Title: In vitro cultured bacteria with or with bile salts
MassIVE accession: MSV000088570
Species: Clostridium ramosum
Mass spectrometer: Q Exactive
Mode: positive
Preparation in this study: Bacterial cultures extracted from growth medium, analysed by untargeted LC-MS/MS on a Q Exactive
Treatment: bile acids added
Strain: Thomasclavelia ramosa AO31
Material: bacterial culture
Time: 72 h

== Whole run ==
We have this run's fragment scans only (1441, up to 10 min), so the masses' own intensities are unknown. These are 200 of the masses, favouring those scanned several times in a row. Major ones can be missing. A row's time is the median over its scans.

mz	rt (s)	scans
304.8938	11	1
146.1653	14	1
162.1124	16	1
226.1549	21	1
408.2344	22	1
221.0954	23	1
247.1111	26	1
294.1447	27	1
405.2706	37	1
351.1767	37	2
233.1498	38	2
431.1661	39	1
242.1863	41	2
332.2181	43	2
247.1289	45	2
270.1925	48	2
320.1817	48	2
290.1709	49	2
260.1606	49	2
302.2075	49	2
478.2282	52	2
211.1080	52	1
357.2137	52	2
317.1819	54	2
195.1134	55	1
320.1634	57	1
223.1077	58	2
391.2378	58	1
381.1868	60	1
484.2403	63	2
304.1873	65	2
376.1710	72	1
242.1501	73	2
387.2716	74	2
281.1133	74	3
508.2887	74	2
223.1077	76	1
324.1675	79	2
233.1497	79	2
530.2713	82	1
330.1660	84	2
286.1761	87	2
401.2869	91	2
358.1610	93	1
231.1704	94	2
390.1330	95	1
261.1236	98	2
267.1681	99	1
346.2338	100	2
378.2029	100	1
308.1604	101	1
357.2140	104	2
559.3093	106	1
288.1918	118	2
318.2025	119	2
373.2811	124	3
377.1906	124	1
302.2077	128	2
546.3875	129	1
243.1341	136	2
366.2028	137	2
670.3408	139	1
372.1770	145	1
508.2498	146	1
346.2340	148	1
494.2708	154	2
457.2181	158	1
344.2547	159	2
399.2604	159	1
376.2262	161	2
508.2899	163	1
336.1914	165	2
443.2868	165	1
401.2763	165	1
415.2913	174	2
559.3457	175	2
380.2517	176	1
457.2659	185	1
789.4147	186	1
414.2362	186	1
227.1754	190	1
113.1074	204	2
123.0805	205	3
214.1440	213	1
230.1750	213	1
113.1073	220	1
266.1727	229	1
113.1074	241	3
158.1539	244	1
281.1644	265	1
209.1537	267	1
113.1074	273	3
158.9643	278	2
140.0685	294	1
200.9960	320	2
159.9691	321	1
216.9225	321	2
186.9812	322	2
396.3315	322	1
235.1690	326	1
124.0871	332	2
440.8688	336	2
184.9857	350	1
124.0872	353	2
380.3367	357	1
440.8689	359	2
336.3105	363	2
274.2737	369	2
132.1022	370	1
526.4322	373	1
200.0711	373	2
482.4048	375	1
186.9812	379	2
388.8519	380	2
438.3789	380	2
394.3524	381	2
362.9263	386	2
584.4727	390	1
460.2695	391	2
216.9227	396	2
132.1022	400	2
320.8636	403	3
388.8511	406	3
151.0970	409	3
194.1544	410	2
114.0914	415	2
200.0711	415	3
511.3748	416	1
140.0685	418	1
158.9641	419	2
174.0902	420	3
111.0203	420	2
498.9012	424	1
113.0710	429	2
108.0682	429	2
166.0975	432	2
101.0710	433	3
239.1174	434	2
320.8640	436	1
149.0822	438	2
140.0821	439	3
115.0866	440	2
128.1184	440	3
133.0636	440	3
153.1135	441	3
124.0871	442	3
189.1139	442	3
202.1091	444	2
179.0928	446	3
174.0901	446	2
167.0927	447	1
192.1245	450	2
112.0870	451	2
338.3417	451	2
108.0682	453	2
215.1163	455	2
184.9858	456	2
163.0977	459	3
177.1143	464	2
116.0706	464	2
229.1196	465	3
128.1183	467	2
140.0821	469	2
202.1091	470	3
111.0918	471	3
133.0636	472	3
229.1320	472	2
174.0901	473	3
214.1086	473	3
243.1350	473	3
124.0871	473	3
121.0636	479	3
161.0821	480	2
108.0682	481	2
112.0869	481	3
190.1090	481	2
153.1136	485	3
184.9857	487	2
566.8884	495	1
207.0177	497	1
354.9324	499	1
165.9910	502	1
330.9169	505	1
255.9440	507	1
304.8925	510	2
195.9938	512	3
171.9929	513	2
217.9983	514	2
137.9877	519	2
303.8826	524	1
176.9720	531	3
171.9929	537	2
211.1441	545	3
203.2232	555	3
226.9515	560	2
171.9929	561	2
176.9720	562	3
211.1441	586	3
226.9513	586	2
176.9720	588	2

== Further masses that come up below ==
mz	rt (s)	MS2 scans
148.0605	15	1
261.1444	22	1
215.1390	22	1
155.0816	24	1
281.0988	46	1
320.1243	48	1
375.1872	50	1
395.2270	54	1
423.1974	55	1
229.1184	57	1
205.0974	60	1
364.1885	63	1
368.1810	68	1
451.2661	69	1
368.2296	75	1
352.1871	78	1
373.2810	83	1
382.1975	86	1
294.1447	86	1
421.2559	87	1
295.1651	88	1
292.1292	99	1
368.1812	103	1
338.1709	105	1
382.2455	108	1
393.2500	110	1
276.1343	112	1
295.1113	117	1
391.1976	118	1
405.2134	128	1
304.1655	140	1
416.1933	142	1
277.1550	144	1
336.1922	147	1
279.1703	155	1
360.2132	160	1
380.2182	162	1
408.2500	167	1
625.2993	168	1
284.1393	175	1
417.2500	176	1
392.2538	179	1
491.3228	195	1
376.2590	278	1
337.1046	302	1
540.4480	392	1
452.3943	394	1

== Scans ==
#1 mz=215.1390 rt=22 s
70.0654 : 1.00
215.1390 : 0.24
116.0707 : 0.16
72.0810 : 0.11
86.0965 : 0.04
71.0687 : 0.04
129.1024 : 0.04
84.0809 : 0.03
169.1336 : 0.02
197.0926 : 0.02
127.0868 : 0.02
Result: Putatively H-Pro-Val-OH (C10H18N2O3, [M+H]+): CC(C)C(NC(=O)C1CCCN1)C(=O)O Isomers are not excluded.
Fragment ions:
215.1390 C10H19N2O3+ precursor
169.1336 C9H17N2O+ loss of CH2O2
129.1024 C6H13N2O+ loss of C4H6O2
116.0707 C5H10NO2+ loss of C5H9NO
86.0965 C5H12N+
84.0809 C5H10N+
72.0810 C4H10N+ valine immonium
70.0654 C4H8N+ pyrrolinium (proline/pyrrolidine immonium)

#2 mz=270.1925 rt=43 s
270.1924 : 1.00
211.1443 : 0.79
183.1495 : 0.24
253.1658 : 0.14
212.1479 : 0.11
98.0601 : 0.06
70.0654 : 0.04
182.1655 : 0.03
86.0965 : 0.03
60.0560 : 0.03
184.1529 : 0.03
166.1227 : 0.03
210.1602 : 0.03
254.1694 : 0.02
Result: [M+H]+ of C12H23N5O2; a weak lead is cyclo(L-Leu-Arg), CC(C)CC1NC(=O)C(CCCNC(=N)N)NC1=O or something close to it. Confidence 0.51.
Fragment ions:
270.1924 C12H24N5O2+ precursor
253.1658 C12H21N4O2+ loss of NH3
211.1443 C11H19N2O2+ loss of CH5N3
183.1495 C10H19N2O+ loss of C2H5N3O
182.1655 C10H20N3+ loss of C2H4N2O2
98.0601 C5H8NO+
86.0965 C5H12N+
70.0654 C4H8N+
Ranked candidates for C12H23N5O2 [M+H]+:
cyclo(L-Leu-Arg), CC(C)CC1NC(=O)C(CCCNC(=N)N)NC1=O (36%)
CCC(C)C1NC(=O)C(CCCNC(=N)N)NC1=O (in silico) (8%)
other (56%)

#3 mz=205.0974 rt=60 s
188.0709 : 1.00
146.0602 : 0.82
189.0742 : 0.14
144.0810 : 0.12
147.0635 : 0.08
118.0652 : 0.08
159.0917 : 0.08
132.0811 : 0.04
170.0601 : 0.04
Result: Tryptophan, C11H12N2O2, [M+H]+, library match (level 2). SMILES NC(Cc1c[nH]c2ccccc12)C(=O)O The spectrum does not separate it from O=C(O)CNCc1c[nH]c2ccccc12.
Fragment ions:
188.0709 C11H10NO2+ loss of NH3
170.0601 C11H8NO+ loss of H2O + NH3
159.0917 C10H11N2+ loss of CH2O2
146.0602 C9H8NO+ loss of C2H5NO
144.0810 C10H10N+ loss of CH3NO2
132.0811 C9H10N+ loss of C2H3NO2
118.0652 C8H8N+ loss of C3H5NO2

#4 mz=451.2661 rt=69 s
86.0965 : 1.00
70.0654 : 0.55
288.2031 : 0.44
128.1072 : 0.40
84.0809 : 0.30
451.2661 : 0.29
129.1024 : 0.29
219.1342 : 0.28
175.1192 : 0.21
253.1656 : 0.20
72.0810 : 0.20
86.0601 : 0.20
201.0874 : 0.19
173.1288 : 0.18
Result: [M+H]+ of C21H34N6O5; a weak lead is Ile-Arg-Tyr, CCC(C)C(N)C(=O)NC(CCCN=C(N)N)C(=O)NC(Cc1ccc(O)cc1)C(=O)O or something close to it. Confidence 0.52. Class: Polypeptides.
Fragment ions:
451.2661 C21H35N6O5+ precursor
288.2031 C12H26N5O3+
253.1656 C12H21N4O2+
219.1342 C9H19N2O4+
201.0874 C8H13N2O4+
175.1192 C6H15N4O2+
173.1288 C8H17N2O2+
129.1024 C6H13N2O+
128.1072 C7H14NO+
86.0965 C5H12N+
86.0601 C4H8NO+
84.0809 C5H10N+
72.0810 C4H10N+
70.0654 C4H8N+

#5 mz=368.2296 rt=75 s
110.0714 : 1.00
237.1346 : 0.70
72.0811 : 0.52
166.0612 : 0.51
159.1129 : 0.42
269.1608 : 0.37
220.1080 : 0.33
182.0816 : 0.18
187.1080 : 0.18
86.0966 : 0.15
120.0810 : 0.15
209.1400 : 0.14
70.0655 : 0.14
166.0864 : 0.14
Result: [M+H]+ of C17H29N5O4; a weak lead is CC(C)CC(NC(=O)C(Cc1cnc[nH]1)NC(=O)C(N)C(C)C)C(=O)O or something close to it. Confidence 0.52.
Fragment ions:
269.1608 C12H21N4O3+ loss of C5H9NO
237.1346 C11H17N4O2+
220.1080 C11H14N3O2+
209.1400 C10H17N4O+
187.1080 C8H15N2O3+
182.0816 C9H12NO3+
166.0864 C9H12NO2+
166.0612 C7H8N3O2+
159.1129 C7H15N2O2+
120.0810 C8H10N+
110.0714 C5H8N3+
86.0966 C5H12N+
72.0811 C4H10N+
70.0655 C4H8N+
Ranked candidates for C17H29N5O4 [M+H]+:
CCC(C)C(NC(=O)C(Cc1cnc[nH]1)NC(=O)C(N)C(C)C)C(=O)O (12%)
CC(C)CC(NC(=O)C(Cc1cnc[nH]1)NC(=O)C(N)C(C)C)C(=O)O (12%)
other (76%)

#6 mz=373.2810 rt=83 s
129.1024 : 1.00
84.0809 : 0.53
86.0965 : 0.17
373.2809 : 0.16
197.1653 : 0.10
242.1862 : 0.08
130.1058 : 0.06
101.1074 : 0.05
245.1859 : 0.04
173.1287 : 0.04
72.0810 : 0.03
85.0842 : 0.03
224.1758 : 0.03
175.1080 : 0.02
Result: [M+H]+ of C18H36N4O4; a weak lead is Leu-Lys-Leu, CC(C)CC(N)C(=O)NC(CCCCN)C(=O)NC(CC(C)C)C(=O)O or something close to it. Confidence 0.52.
Fragment ions:
373.2809 C18H37N4O4+ precursor
245.1859 C12H25N2O3+
242.1862 C12H24N3O2+
197.1653 C11H21N2O+
129.1024 C6H13N2O+
101.1074 C5H13N2+
86.0965 C5H12N+
84.0809 C5H10N+

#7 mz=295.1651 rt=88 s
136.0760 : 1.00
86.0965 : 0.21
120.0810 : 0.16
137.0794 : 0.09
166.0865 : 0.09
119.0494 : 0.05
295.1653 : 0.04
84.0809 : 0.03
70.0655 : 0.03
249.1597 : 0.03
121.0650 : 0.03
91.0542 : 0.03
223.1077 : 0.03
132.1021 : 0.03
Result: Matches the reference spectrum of H-Tyr-Leu-OH. Formula C15H22N2O4, ion [M+H]+, structure CC(C)CC(NC(=O)C(N)Cc1ccc(O)cc1)C(=O)O. Stereochemistry is not determined.
Fragment ions:
295.1653 C15H23N2O4+ precursor
249.1597 C14H21N2O2+ loss of CH2O2
166.0865 C9H12NO2+
136.0760 C8H10NO+
132.1021 C6H14NO2+
121.0650 C8H9O+
120.0810 C8H10N+
119.0494 C8H7O+
91.0542 C7H7+
86.0965 C5H12N+
84.0809 C5H10N+
70.0655 C4H8N+

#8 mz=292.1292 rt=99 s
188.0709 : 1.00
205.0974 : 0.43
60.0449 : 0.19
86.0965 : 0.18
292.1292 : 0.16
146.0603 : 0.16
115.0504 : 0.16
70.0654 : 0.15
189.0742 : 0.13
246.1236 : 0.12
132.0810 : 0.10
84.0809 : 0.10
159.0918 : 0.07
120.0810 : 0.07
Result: Likely NC(CO)C(=O)NC(Cc1c[nH]c2ccccc12)C(=O)O or a close isomer (C14H17N3O4, [M+H]+). Confidence 0.73.
Fragment ions:
292.1292 C14H18N3O4+ precursor
246.1236 C13H16N3O2+ loss of CH2O2
205.0974 C11H13N2O2+ loss of C3H5NO2
188.0709 C11H10NO2+
159.0918 C10H11N2+
146.0603 C9H8NO+
132.0810 C9H10N+
120.0810 C8H10N+
115.0504 C4H7N2O2+
86.0965 C5H12N+
84.0809 C5H10N+
70.0654 C4H8N+
60.0449 C2H6NO+

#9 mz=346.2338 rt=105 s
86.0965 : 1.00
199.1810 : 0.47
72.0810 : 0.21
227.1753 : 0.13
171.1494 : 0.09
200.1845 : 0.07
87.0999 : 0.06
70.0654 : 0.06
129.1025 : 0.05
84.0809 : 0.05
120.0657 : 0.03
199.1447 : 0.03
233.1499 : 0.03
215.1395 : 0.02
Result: [M+H]+ of C16H31N3O5; a weak lead is Leu-Leu-Thr, CC(C)CC(N)C(=O)NC(CC(C)C)C(=O)NC(C(=O)O)C(C)O or something close to it. Confidence 0.51.
Fragment ions:
227.1753 C12H23N2O2+
199.1810 C11H23N2O+
171.1494 C9H19N2O+
129.1025 C6H13N2O+
86.0965 C5H12N+
84.0809 C5H10N+
72.0810 C4H10N+
70.0654 C4H8N+

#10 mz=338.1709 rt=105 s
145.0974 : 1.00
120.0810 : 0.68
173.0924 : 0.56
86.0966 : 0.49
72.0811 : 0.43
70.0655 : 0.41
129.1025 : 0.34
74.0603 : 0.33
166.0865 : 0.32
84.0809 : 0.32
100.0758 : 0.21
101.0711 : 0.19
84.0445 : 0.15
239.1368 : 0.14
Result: [M+H]+ of C16H23N3O5; a weak lead is Thr-Ala-Phe, CC(NC(=O)C(N)C(C)O)C(=O)NC(Cc1ccccc1)C(=O)O or something close to it. Confidence 0.52.
Fragment ions:
173.0924 C7H13N2O3+
166.0865 C9H12NO2+
145.0974 C6H13N2O2+
129.1025 C6H13N2O+
120.0810 C8H10N+
101.0711 C4H9N2O+
100.0758 C5H10NO+
86.0966 C5H12N+
84.0809 C5H10N+
84.0445 C4H6NO+
74.0603 C3H8NO+
72.0811 C4H10N+
70.0655 C4H8N+
Ranked candidates for C16H23N3O5 [M+H]+:
Thr-Ala-Phe, CC(NC(=O)C(N)C(C)O)C(=O)NC(Cc1ccccc1)C(=O)O (27%)
Ala-Thr-Phe, CC(N)C(=O)NC(C(=O)NC(Cc1ccccc1)C(=O)O)C(C)O (5%)
other (68%)

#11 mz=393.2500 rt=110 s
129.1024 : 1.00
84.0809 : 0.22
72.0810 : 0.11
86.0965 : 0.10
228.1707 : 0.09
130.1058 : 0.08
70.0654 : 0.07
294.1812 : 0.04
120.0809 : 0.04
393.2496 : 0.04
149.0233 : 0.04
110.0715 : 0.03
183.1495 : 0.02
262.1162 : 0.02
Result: [M+H]+ of C20H32N4O4; a weak lead is Val-Lys-Phe, CC(C)C(N)C(=O)NC(CCCCN)C(=O)NC(Cc1ccccc1)C(=O)O or something close to it. Confidence 0.61. Class: Polypeptides.
Fragment ions:
393.2496 C20H33N4O4+ precursor
294.1812 C15H24N3O3+ loss of C5H9NO
228.1707 C11H22N3O2+
129.1024 C6H13N2O+
86.0965 C5H12N+
84.0809 C5H10N+
72.0810 C4H10N+
70.0654 C4H8N+

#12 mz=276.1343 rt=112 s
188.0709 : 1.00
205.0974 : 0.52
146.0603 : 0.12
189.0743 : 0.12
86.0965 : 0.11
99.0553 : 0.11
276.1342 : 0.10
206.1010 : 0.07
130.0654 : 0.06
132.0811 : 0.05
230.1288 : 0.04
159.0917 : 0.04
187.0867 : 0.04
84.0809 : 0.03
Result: Likely Alanyl-tryptophan, CC(N)C(=O)NC(Cc1c[nH]c2ccccc12)C(=O)O or a close isomer (C14H17N3O3, [M+H]+). Confidence 0.73.
Fragment ions:
276.1342 C14H18N3O3+ precursor
230.1288 C13H16N3O+ loss of CH2O2
205.0974 C11H13N2O2+ loss of C3H5NO
188.0709 C11H10NO2+ loss of C3H8N2O
187.0867 C11H11N2O+ loss of C3H7NO2
159.0917 C10H11N2+
146.0603 C9H8NO+
132.0811 C9H10N+
130.0654 C9H8N+
99.0553 C4H7N2O+
86.0965 C5H12N+

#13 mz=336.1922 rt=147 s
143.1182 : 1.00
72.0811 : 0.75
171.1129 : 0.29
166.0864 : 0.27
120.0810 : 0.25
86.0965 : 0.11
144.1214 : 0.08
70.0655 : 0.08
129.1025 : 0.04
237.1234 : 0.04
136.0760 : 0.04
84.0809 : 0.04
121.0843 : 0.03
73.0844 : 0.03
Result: [M+H]+ of C17H25N3O4; a weak lead is Ala-Val-Phe, CC(N)C(=O)NC(C(=O)NC(Cc1ccccc1)C(=O)O)C(C)C or something close to it. Confidence 0.53.
Fragment ions:
237.1234 C12H17N2O3+ loss of C5H9NO
171.1129 C8H15N2O2+
166.0864 C9H12NO2+
143.1182 C7H15N2O+
136.0760 C8H10NO+
129.1025 C6H13N2O+
120.0810 C8H10N+
86.0965 C5H12N+
72.0811 C4H10N+
70.0655 C4H8N+
Ranked candidates for C17H25N3O4 [M+H]+:
Ala-Val-Phe, CC(N)C(=O)NC(C(=O)NC(Cc1ccccc1)C(=O)O)C(C)C (25%)
Val-Ala-Phe, CC(NC(=O)C(N)C(C)C)C(=O)NC(Cc1ccccc1)C(=O)O (7%)
other (68%)

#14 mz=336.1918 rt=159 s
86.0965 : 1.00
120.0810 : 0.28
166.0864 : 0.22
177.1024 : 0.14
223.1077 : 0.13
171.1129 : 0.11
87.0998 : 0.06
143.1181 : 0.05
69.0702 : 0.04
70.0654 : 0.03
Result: [M+H]+ of C17H25N3O4; a weak lead is Ile-Gly-Phe, CCC(C)C(N)C(=O)NCC(=O)NC(Cc1ccccc1)C(=O)O or something close to it. Confidence 0.61.
Fragment ions:
223.1077 C11H15N2O3+
177.1024 C10H13N2O+
171.1129 C8H15N2O2+
166.0864 C9H12NO2+
143.1181 C7H15N2O+
120.0810 C8H10N+
86.0965 C5H12N+
69.0702 C5H9+

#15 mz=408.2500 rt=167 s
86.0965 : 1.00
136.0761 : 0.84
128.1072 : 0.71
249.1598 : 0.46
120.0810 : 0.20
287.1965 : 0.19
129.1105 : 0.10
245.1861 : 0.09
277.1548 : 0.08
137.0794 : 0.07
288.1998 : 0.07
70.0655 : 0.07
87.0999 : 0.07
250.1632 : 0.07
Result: [M+H]+ of C21H33N3O5; a weak lead is Tyr-Leu-Ile, CCC(C)C(NC(=O)C(CC(C)C)NC(=O)C(N)Cc1ccc(O)cc1)C(=O)O or something close to it. Confidence 0.51.
Fragment ions:
287.1965 C14H27N2O4+
277.1548 C15H21N2O3+
249.1598 C14H21N2O2+
245.1861 C12H25N2O3+
136.0761 C8H10NO+
128.1072 C7H14NO+
120.0810 C8H10N+
86.0965 C5H12N+
70.0655 C4H8N+

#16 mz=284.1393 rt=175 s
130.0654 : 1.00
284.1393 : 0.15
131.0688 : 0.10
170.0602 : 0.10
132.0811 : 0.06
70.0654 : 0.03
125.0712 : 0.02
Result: cyclo(L-Trp-L-Pro), C16H17N3O2, [M+H]+, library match (level 2). SMILES O=C1NC(Cc2c[nH]c3ccccc23)C(=O)N2CCCC12.
Fragment ions:
284.1393 C16H18N3O2+ precursor
170.0602 C11H8NO+
132.0811 C9H10N+
130.0654 C9H8N+ indolylmethyl (quinolinium)
125.0712 C6H9N2O+

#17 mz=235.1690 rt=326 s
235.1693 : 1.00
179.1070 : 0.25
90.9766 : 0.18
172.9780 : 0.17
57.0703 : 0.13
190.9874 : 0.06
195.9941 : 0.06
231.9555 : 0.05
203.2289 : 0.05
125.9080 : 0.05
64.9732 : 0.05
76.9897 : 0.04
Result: Likely 3,5-Ditert-butyl-4-hydroxybenzaldehyde, CC(C)(C)c1cc(C=O)cc(C(C)(C)C)c1O (C15H22O2, [M+H]+).

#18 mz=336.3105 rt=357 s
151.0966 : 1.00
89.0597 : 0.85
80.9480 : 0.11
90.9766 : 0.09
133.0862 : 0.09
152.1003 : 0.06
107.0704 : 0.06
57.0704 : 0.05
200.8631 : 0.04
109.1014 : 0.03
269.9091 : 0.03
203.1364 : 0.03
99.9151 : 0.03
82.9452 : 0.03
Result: Likely Triethylene Glycol Monododecyl Ether, CCCCCCCCCCCCOCCOCCOCCO or a close isomer (C18H38O4, [M+NH4]+). Confidence 0.78.
Fragment ions:
151.0966 C6H15O4+
107.0704 C4H11O3+
57.0704 C4H9+

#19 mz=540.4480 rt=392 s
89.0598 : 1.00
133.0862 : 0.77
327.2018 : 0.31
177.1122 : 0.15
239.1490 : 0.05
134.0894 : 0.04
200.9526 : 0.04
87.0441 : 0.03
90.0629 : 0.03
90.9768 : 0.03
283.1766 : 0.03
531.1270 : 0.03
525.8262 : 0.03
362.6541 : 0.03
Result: [M+NH4]+ of C28H58O8; a weak lead is CCCCCCCCCCCCCCOCCOCCOCCOCCOCCOCCOCCO or something close to it. Confidence 0.59.
Fragment ions:
327.2018 C14H31O8+
239.1490 C10H23O6+

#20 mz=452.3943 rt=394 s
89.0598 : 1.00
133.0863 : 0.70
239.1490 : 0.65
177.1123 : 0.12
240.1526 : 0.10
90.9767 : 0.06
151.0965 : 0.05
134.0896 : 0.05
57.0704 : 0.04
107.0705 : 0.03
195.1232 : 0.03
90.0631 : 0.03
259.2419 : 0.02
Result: Likely CCCCCCCCCCCCCCOCCOCCOCCOCCOCCO or a close isomer (C24H50O6, [M+NH4]+). Confidence 0.74. Class: Organooxygen compounds.
Fragment ions:
239.1490 C10H23O6+
151.0965 C6H15O4+

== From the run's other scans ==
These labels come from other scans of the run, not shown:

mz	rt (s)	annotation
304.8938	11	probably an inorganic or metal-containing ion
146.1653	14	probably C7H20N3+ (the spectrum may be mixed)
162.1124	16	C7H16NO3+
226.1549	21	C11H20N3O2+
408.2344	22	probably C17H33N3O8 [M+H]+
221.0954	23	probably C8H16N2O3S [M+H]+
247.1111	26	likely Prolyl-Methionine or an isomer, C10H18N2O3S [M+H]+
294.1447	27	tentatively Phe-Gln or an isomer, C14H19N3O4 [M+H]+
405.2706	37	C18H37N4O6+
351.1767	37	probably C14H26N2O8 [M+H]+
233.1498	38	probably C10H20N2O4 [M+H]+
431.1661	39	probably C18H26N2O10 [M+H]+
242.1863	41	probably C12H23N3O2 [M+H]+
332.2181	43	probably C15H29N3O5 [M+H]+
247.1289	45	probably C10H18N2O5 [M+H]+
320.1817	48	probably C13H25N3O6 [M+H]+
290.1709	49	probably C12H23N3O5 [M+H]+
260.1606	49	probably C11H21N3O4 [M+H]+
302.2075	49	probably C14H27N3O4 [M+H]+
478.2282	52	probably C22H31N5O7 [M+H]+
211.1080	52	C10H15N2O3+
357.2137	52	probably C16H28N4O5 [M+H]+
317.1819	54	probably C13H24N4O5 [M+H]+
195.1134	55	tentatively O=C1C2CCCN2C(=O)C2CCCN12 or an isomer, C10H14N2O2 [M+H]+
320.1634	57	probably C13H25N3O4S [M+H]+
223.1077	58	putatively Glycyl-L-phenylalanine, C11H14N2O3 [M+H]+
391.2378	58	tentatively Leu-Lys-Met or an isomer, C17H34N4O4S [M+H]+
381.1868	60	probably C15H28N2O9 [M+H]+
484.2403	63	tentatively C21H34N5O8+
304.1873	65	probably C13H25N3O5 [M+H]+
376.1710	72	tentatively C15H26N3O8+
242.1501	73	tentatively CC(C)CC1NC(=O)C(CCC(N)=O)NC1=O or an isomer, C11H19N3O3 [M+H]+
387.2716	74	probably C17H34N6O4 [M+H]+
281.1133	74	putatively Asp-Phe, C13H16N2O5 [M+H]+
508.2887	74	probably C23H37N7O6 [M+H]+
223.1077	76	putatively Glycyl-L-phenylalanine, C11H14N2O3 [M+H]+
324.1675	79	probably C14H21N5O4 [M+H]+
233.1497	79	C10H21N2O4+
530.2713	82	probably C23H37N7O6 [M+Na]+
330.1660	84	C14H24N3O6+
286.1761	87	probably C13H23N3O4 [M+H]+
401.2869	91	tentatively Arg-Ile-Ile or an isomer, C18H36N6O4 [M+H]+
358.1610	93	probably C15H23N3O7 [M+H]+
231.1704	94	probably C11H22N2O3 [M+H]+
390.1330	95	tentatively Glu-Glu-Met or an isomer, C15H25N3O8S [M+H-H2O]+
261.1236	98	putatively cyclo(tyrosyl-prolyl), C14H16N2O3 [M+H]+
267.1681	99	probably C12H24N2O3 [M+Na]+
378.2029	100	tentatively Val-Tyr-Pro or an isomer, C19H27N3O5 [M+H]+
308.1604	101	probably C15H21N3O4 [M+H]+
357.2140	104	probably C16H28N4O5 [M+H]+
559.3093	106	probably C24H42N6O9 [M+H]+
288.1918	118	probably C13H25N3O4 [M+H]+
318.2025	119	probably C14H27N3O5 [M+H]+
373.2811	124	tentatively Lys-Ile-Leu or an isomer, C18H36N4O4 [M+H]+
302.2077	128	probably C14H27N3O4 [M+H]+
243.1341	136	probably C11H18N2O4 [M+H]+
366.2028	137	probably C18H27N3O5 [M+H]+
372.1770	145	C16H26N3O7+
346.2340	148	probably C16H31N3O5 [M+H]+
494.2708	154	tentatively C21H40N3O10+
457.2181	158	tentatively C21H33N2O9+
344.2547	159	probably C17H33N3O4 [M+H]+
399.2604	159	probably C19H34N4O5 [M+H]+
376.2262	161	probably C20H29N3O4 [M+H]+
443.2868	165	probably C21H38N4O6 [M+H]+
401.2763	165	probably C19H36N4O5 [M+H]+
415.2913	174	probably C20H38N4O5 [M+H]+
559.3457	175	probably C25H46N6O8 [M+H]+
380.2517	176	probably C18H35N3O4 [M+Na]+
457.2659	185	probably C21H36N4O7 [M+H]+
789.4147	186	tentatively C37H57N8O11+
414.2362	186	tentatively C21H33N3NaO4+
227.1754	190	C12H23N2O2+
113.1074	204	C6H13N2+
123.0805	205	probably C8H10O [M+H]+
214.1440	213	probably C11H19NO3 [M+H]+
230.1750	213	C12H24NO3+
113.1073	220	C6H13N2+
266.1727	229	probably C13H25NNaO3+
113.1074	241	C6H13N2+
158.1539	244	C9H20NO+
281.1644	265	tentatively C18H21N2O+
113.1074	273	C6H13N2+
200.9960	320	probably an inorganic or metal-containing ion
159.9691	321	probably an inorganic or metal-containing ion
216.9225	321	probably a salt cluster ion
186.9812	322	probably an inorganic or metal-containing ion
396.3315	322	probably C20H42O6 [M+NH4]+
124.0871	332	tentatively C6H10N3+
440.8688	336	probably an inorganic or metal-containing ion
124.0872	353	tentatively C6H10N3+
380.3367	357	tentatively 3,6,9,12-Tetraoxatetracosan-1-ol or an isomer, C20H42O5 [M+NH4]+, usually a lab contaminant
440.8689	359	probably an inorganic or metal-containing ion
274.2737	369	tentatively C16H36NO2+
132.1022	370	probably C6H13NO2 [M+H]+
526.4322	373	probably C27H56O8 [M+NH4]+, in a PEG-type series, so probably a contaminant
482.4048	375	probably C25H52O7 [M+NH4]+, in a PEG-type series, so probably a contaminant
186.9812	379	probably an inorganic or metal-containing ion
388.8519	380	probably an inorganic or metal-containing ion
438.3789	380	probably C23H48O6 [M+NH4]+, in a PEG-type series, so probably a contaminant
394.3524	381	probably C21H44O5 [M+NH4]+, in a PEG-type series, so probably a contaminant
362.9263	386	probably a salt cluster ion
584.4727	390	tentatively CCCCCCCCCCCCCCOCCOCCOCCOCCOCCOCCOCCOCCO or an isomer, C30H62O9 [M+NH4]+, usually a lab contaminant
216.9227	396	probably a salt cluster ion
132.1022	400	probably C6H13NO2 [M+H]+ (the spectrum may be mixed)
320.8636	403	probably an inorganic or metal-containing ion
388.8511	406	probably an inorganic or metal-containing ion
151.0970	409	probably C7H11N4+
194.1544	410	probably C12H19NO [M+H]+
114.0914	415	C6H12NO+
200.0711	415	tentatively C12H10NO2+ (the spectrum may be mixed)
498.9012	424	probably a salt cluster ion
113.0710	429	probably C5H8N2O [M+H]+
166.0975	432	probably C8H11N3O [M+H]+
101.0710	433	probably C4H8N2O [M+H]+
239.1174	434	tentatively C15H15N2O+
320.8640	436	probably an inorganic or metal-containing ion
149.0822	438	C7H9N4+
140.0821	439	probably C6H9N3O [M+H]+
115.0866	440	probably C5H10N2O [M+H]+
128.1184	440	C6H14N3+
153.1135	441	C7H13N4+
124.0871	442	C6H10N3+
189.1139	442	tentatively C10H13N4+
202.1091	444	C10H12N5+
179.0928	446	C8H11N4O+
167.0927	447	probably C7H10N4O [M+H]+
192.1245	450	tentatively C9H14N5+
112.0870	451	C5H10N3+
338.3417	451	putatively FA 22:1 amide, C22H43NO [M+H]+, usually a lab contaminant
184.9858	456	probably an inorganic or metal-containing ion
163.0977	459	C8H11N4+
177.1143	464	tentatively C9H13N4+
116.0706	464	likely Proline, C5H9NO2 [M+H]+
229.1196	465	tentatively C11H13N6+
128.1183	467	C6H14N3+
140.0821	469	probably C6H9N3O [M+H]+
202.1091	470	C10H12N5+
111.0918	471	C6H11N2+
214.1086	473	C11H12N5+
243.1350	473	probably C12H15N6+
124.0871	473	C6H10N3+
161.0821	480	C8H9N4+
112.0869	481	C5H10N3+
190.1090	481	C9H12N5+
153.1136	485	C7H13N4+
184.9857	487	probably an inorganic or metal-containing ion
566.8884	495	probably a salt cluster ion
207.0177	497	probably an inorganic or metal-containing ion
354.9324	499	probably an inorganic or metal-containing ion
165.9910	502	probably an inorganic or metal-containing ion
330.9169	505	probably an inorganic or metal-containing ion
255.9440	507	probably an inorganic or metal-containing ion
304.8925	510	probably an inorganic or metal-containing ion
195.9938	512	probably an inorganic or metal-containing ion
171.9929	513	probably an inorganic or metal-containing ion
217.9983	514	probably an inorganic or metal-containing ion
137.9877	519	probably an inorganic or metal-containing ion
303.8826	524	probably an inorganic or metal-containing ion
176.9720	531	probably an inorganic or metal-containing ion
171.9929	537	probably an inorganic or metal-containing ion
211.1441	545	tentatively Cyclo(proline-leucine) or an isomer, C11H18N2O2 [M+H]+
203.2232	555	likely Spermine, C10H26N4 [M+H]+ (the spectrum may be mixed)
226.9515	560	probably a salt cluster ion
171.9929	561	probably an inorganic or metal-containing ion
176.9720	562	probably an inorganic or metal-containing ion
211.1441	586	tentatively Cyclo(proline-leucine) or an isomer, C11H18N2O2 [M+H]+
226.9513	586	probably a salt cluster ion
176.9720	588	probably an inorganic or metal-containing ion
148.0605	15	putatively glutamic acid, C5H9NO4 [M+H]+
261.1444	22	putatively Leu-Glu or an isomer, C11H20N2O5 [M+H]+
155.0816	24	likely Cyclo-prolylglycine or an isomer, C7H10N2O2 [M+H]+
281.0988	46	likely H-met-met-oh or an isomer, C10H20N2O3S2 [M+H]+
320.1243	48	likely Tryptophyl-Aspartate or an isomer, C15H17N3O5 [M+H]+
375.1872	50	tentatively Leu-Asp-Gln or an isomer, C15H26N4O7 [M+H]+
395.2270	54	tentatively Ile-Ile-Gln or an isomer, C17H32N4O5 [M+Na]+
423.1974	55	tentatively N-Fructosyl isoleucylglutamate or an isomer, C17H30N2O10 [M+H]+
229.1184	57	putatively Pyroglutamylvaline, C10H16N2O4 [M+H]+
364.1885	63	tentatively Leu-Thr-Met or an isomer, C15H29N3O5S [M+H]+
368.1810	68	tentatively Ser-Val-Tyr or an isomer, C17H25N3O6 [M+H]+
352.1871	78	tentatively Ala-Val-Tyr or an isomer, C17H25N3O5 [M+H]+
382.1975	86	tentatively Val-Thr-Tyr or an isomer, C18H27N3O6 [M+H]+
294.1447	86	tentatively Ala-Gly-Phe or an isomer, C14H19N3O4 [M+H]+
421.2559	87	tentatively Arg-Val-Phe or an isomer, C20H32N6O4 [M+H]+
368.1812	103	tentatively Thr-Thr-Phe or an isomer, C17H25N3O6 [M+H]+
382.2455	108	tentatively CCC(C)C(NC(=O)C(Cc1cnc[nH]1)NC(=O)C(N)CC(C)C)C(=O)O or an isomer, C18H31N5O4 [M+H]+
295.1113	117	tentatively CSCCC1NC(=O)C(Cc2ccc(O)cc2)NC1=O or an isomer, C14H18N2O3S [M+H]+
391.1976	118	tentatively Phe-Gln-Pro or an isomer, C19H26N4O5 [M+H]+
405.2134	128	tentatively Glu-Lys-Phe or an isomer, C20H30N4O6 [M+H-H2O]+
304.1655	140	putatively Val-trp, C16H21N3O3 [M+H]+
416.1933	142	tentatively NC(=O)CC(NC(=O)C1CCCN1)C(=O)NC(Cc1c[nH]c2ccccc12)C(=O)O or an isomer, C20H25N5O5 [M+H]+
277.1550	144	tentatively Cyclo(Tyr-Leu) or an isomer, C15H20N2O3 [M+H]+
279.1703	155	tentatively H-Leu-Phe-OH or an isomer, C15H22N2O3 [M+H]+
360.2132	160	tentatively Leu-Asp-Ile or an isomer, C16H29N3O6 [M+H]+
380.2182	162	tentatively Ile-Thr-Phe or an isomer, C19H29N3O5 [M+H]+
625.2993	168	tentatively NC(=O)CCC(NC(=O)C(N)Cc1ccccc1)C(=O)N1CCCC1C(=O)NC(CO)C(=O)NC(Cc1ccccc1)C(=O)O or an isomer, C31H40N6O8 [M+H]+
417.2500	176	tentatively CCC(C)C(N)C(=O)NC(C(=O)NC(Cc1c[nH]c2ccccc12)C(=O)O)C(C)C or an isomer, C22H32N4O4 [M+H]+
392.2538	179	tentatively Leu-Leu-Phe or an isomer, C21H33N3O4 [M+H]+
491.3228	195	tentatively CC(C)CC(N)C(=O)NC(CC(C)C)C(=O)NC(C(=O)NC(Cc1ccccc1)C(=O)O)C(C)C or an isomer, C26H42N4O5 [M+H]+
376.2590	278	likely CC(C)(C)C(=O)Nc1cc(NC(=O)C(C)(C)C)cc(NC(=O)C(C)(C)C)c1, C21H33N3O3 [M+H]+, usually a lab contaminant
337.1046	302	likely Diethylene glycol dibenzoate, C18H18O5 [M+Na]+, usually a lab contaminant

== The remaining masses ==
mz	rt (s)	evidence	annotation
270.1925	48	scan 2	tentatively cyclo(L-Leu-Arg) or an isomer, C12H23N5O2 [M+H]+
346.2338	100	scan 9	tentatively Leu-Leu-Thr or an isomer, C16H31N3O5 [M+H]+
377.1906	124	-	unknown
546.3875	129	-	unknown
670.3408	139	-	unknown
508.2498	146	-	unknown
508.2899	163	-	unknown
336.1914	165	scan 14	tentatively Ile-Gly-Phe or an isomer, C17H25N3O4 [M+H]+
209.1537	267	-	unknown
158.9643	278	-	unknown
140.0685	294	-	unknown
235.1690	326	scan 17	likely 3,5-Ditert-butyl-4-hydroxybenzaldehyde, C15H22O2 [M+H]+, usually a lab contaminant
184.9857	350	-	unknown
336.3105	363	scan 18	likely Triethylene Glycol Monododecyl Ether or an isomer, C18H38O4 [M+NH4]+, usually a lab contaminant
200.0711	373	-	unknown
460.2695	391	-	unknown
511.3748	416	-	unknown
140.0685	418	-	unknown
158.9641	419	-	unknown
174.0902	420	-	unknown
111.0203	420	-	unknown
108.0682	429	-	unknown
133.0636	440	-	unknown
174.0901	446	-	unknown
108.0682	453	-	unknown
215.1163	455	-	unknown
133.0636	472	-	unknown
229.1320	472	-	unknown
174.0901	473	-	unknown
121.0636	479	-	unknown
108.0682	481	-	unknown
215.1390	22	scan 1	putatively H-Pro-Val-OH, C10H18N2O3 [M+H]+
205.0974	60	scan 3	putatively Tryptophan or an isomer, C11H12N2O2 [M+H]+
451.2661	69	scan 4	tentatively Ile-Arg-Tyr or an isomer, C21H34N6O5 [M+H]+
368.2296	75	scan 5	tentatively CC(C)CC(NC(=O)C(Cc1cnc[nH]1)NC(=O)C(N)C(C)C)C(=O)O or an isomer, C17H29N5O4 [M+H]+
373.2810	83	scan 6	tentatively Leu-Lys-Leu or an isomer, C18H36N4O4 [M+H]+
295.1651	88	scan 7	putatively H-Tyr-Leu-OH or an isomer, C15H22N2O4 [M+H]+
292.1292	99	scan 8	likely NC(CO)C(=O)NC(Cc1c[nH]c2ccccc12)C(=O)O or an isomer, C14H17N3O4 [M+H]+
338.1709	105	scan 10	tentatively Thr-Ala-Phe or an isomer, C16H23N3O5 [M+H]+
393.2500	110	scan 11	tentatively Val-Lys-Phe or an isomer, C20H32N4O4 [M+H]+
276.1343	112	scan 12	likely Alanyl-tryptophan or an isomer, C14H17N3O3 [M+H]+
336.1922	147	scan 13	tentatively Ala-Val-Phe or an isomer, C17H25N3O4 [M+H]+
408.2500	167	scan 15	tentatively Tyr-Leu-Ile or an isomer, C21H33N3O5 [M+H]+
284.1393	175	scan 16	putatively cyclo(L-Trp-L-Pro), C16H17N3O2 [M+H]+
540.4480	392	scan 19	tentatively CCCCCCCCCCCCCCOCCOCCOCCOCCOCCOCCOCCO or an isomer, C28H58O8 [M+NH4]+, usually a lab contaminant
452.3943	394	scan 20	likely CCCCCCCCCCCCCCOCCOCCOCCOCCOCCO or an isomer, C24H50O6 [M+NH4]+, usually a lab contaminant

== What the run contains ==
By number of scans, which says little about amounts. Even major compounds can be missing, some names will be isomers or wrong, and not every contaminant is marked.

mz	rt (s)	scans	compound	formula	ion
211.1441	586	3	tentatively Cyclo(proline-leucine) or an isomer	C11H18N2O2	[M+H]+
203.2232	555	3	likely Spermine (the spectrum may be mixed)	C10H26N4	[M+H]+
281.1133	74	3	putatively Asp-Phe	C13H16N2O5	[M+H]+
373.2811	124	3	tentatively Lys-Ile-Leu or an isomer	C18H36N4O4	[M+H]+
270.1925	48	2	tentatively cyclo(L-Leu-Arg) or an isomer	C12H23N5O2	[M+H]+
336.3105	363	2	likely Triethylene Glycol Monododecyl Ether or an isomer, usually a lab contaminant	C18H38O4	[M+NH4]+
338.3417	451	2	putatively FA 22:1 amide, usually a lab contaminant	C22H43NO	[M+H]+
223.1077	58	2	putatively Glycyl-L-phenylalanine	C11H14N2O3	[M+H]+
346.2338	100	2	tentatively Leu-Leu-Thr or an isomer	C16H31N3O5	[M+H]+
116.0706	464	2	likely Proline	C5H9NO2	[M+H]+
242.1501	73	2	tentatively CC(C)CC1NC(=O)C(CCC(N)=O)NC1=O or an isomer	C11H19N3O3	[M+H]+
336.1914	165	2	tentatively Ile-Gly-Phe or an isomer	C17H25N3O4	[M+H]+
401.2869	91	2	tentatively Arg-Ile-Ile or an isomer	C18H36N6O4	[M+H]+
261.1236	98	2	putatively cyclo(tyrosyl-prolyl)	C14H16N2O3	[M+H]+
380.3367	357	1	tentatively 3,6,9,12-Tetraoxatetracosan-1-ol or an isomer, usually a lab contaminant	C20H42O5	[M+NH4]+
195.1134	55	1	tentatively O=C1C2CCCN2C(=O)C2CCCN12 or an isomer	C10H14N2O2	[M+H]+
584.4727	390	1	tentatively CCCCCCCCCCCCCCOCCOCCOCCOCCOCCOCCOCCOCCO or an isomer, usually a lab contaminant	C30H62O9	[M+NH4]+
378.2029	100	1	tentatively Val-Tyr-Pro or an isomer	C19H27N3O5	[M+H]+
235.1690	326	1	likely 3,5-Ditert-butyl-4-hydroxybenzaldehyde, usually a lab contaminant	C15H22O2	[M+H]+
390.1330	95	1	tentatively Glu-Glu-Met or an isomer	C15H25N3O8S	[M+H-H2O]+
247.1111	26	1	likely Prolyl-Methionine or an isomer	C10H18N2O3S	[M+H]+
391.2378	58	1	tentatively Leu-Lys-Met or an isomer	C17H34N4O4S	[M+H]+
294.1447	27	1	tentatively Phe-Gln or an isomer	C14H19N3O4	[M+H]+
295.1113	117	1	tentatively CSCCC1NC(=O)C(Cc2ccc(O)cc2)NC1=O or an isomer	C14H18N2O3S	[M+H]+
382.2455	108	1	tentatively CCC(C)C(NC(=O)C(Cc1cnc[nH]1)NC(=O)C(N)CC(C)C)C(=O)O or an isomer	C18H31N5O4	[M+H]+
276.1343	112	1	likely Alanyl-tryptophan or an isomer	C14H17N3O3	[M+H]+
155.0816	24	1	likely Cyclo-prolylglycine or an isomer	C7H10N2O2	[M+H]+
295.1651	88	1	putatively H-Tyr-Leu-OH or an isomer	C15H22N2O4	[M+H]+
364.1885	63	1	tentatively Leu-Thr-Met or an isomer	C15H29N3O5S	[M+H]+
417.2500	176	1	tentatively CCC(C)C(N)C(=O)NC(C(=O)NC(Cc1c[nH]c2ccccc12)C(=O)O)C(C)C or an isomer	C22H32N4O4	[M+H]+
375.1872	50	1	tentatively Leu-Asp-Gln or an isomer	C15H26N4O7	[M+H]+
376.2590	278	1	likely CC(C)(C)C(=O)Nc1cc(NC(=O)C(C)(C)C)cc(NC(=O)C(C)(C)C)c1, usually a lab contaminant	C21H33N3O3	[M+H]+
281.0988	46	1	likely H-met-met-oh or an isomer	C10H20N2O3S2	[M+H]+
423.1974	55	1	tentatively N-Fructosyl isoleucylglutamate or an isomer	C17H30N2O10	[M+H]+
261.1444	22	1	putatively Leu-Glu or an isomer	C11H20N2O5	[M+H]+
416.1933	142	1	tentatively NC(=O)CC(NC(=O)C1CCCN1)C(=O)NC(Cc1c[nH]c2ccccc12)C(=O)O or an isomer	C20H25N5O5	[M+H]+
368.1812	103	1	tentatively Thr-Thr-Phe or an isomer	C17H25N3O6	[M+H]+
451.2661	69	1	tentatively Ile-Arg-Tyr or an isomer	C21H34N6O5	[M+H]+
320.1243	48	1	likely Tryptophyl-Aspartate or an isomer	C15H17N3O5	[M+H]+
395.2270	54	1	tentatively Ile-Ile-Gln or an isomer	C17H32N4O5	[M+Na]+
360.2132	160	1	tentatively Leu-Asp-Ile or an isomer	C16H29N3O6	[M+H]+
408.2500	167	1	tentatively Tyr-Leu-Ile or an isomer	C21H33N3O5	[M+H]+
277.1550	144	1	tentatively Cyclo(Tyr-Leu) or an isomer	C15H20N2O3	[M+H]+
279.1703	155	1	tentatively H-Leu-Phe-OH or an isomer	C15H22N2O3	[M+H]+
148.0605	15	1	putatively glutamic acid	C5H9NO4	[M+H]+
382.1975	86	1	tentatively Val-Thr-Tyr or an isomer	C18H27N3O6	[M+H]+
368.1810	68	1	tentatively Ser-Val-Tyr or an isomer	C17H25N3O6	[M+H]+
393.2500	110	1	tentatively Val-Lys-Phe or an isomer	C20H32N4O4	[M+H]+
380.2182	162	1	tentatively Ile-Thr-Phe or an isomer	C19H29N3O5	[M+H]+
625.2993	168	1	tentatively NC(=O)CCC(NC(=O)C(N)Cc1ccccc1)C(=O)N1CCCC1C(=O)NC(CO)C(=O)NC(Cc1ccccc1)C(=O)O or an isomer	C31H40N6O8	[M+H]+
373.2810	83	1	tentatively Leu-Lys-Leu or an isomer	C18H36N4O4	[M+H]+
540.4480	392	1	tentatively CCCCCCCCCCCCCCOCCOCCOCCOCCOCCOCCOCCO or an isomer, usually a lab contaminant	C28H58O8	[M+NH4]+
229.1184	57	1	putatively Pyroglutamylvaline	C10H16N2O4	[M+H]+
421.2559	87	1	tentatively Arg-Val-Phe or an isomer	C20H32N6O4	[M+H]+
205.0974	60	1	putatively Tryptophan or an isomer	C11H12N2O2	[M+H]+
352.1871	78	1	tentatively Ala-Val-Tyr or an isomer	C17H25N3O5	[M+H]+
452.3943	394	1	likely CCCCCCCCCCCCCCOCCOCCOCCOCCOCCO or an isomer, usually a lab contaminant	C24H50O6	[M+NH4]+
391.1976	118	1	tentatively Phe-Gln-Pro or an isomer	C19H26N4O5	[M+H]+
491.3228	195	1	tentatively CC(C)CC(N)C(=O)NC(CC(C)C)C(=O)NC(C(=O)NC(Cc1ccccc1)C(=O)O)C(C)C or an isomer	C26H42N4O5	[M+H]+
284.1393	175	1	putatively cyclo(L-Trp-L-Pro)	C16H17N3O2	[M+H]+
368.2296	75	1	tentatively CC(C)CC(NC(=O)C(Cc1cnc[nH]1)NC(=O)C(N)C(C)C)C(=O)O or an isomer	C17H29N5O4	[M+H]+
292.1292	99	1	likely NC(CO)C(=O)NC(Cc1c[nH]c2ccccc12)C(=O)O or an isomer	C14H17N3O4	[M+H]+
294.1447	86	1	tentatively Ala-Gly-Phe or an isomer	C14H19N3O4	[M+H]+
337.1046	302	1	likely Diethylene glycol dibenzoate, usually a lab contaminant	C18H18O5	[M+Na]+
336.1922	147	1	tentatively Ala-Val-Phe or an isomer	C17H25N3O4	[M+H]+
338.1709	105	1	tentatively Thr-Ala-Phe or an isomer	C16H23N3O5	[M+H]+
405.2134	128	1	tentatively Glu-Lys-Phe or an isomer	C20H30N4O6	[M+H-H2O]+
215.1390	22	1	putatively H-Pro-Val-OH	C10H18N2O3	[M+H]+
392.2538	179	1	tentatively Leu-Leu-Phe or an isomer	C21H33N3O4	[M+H]+
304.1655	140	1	putatively Val-trp	C16H21N3O3	[M+H]+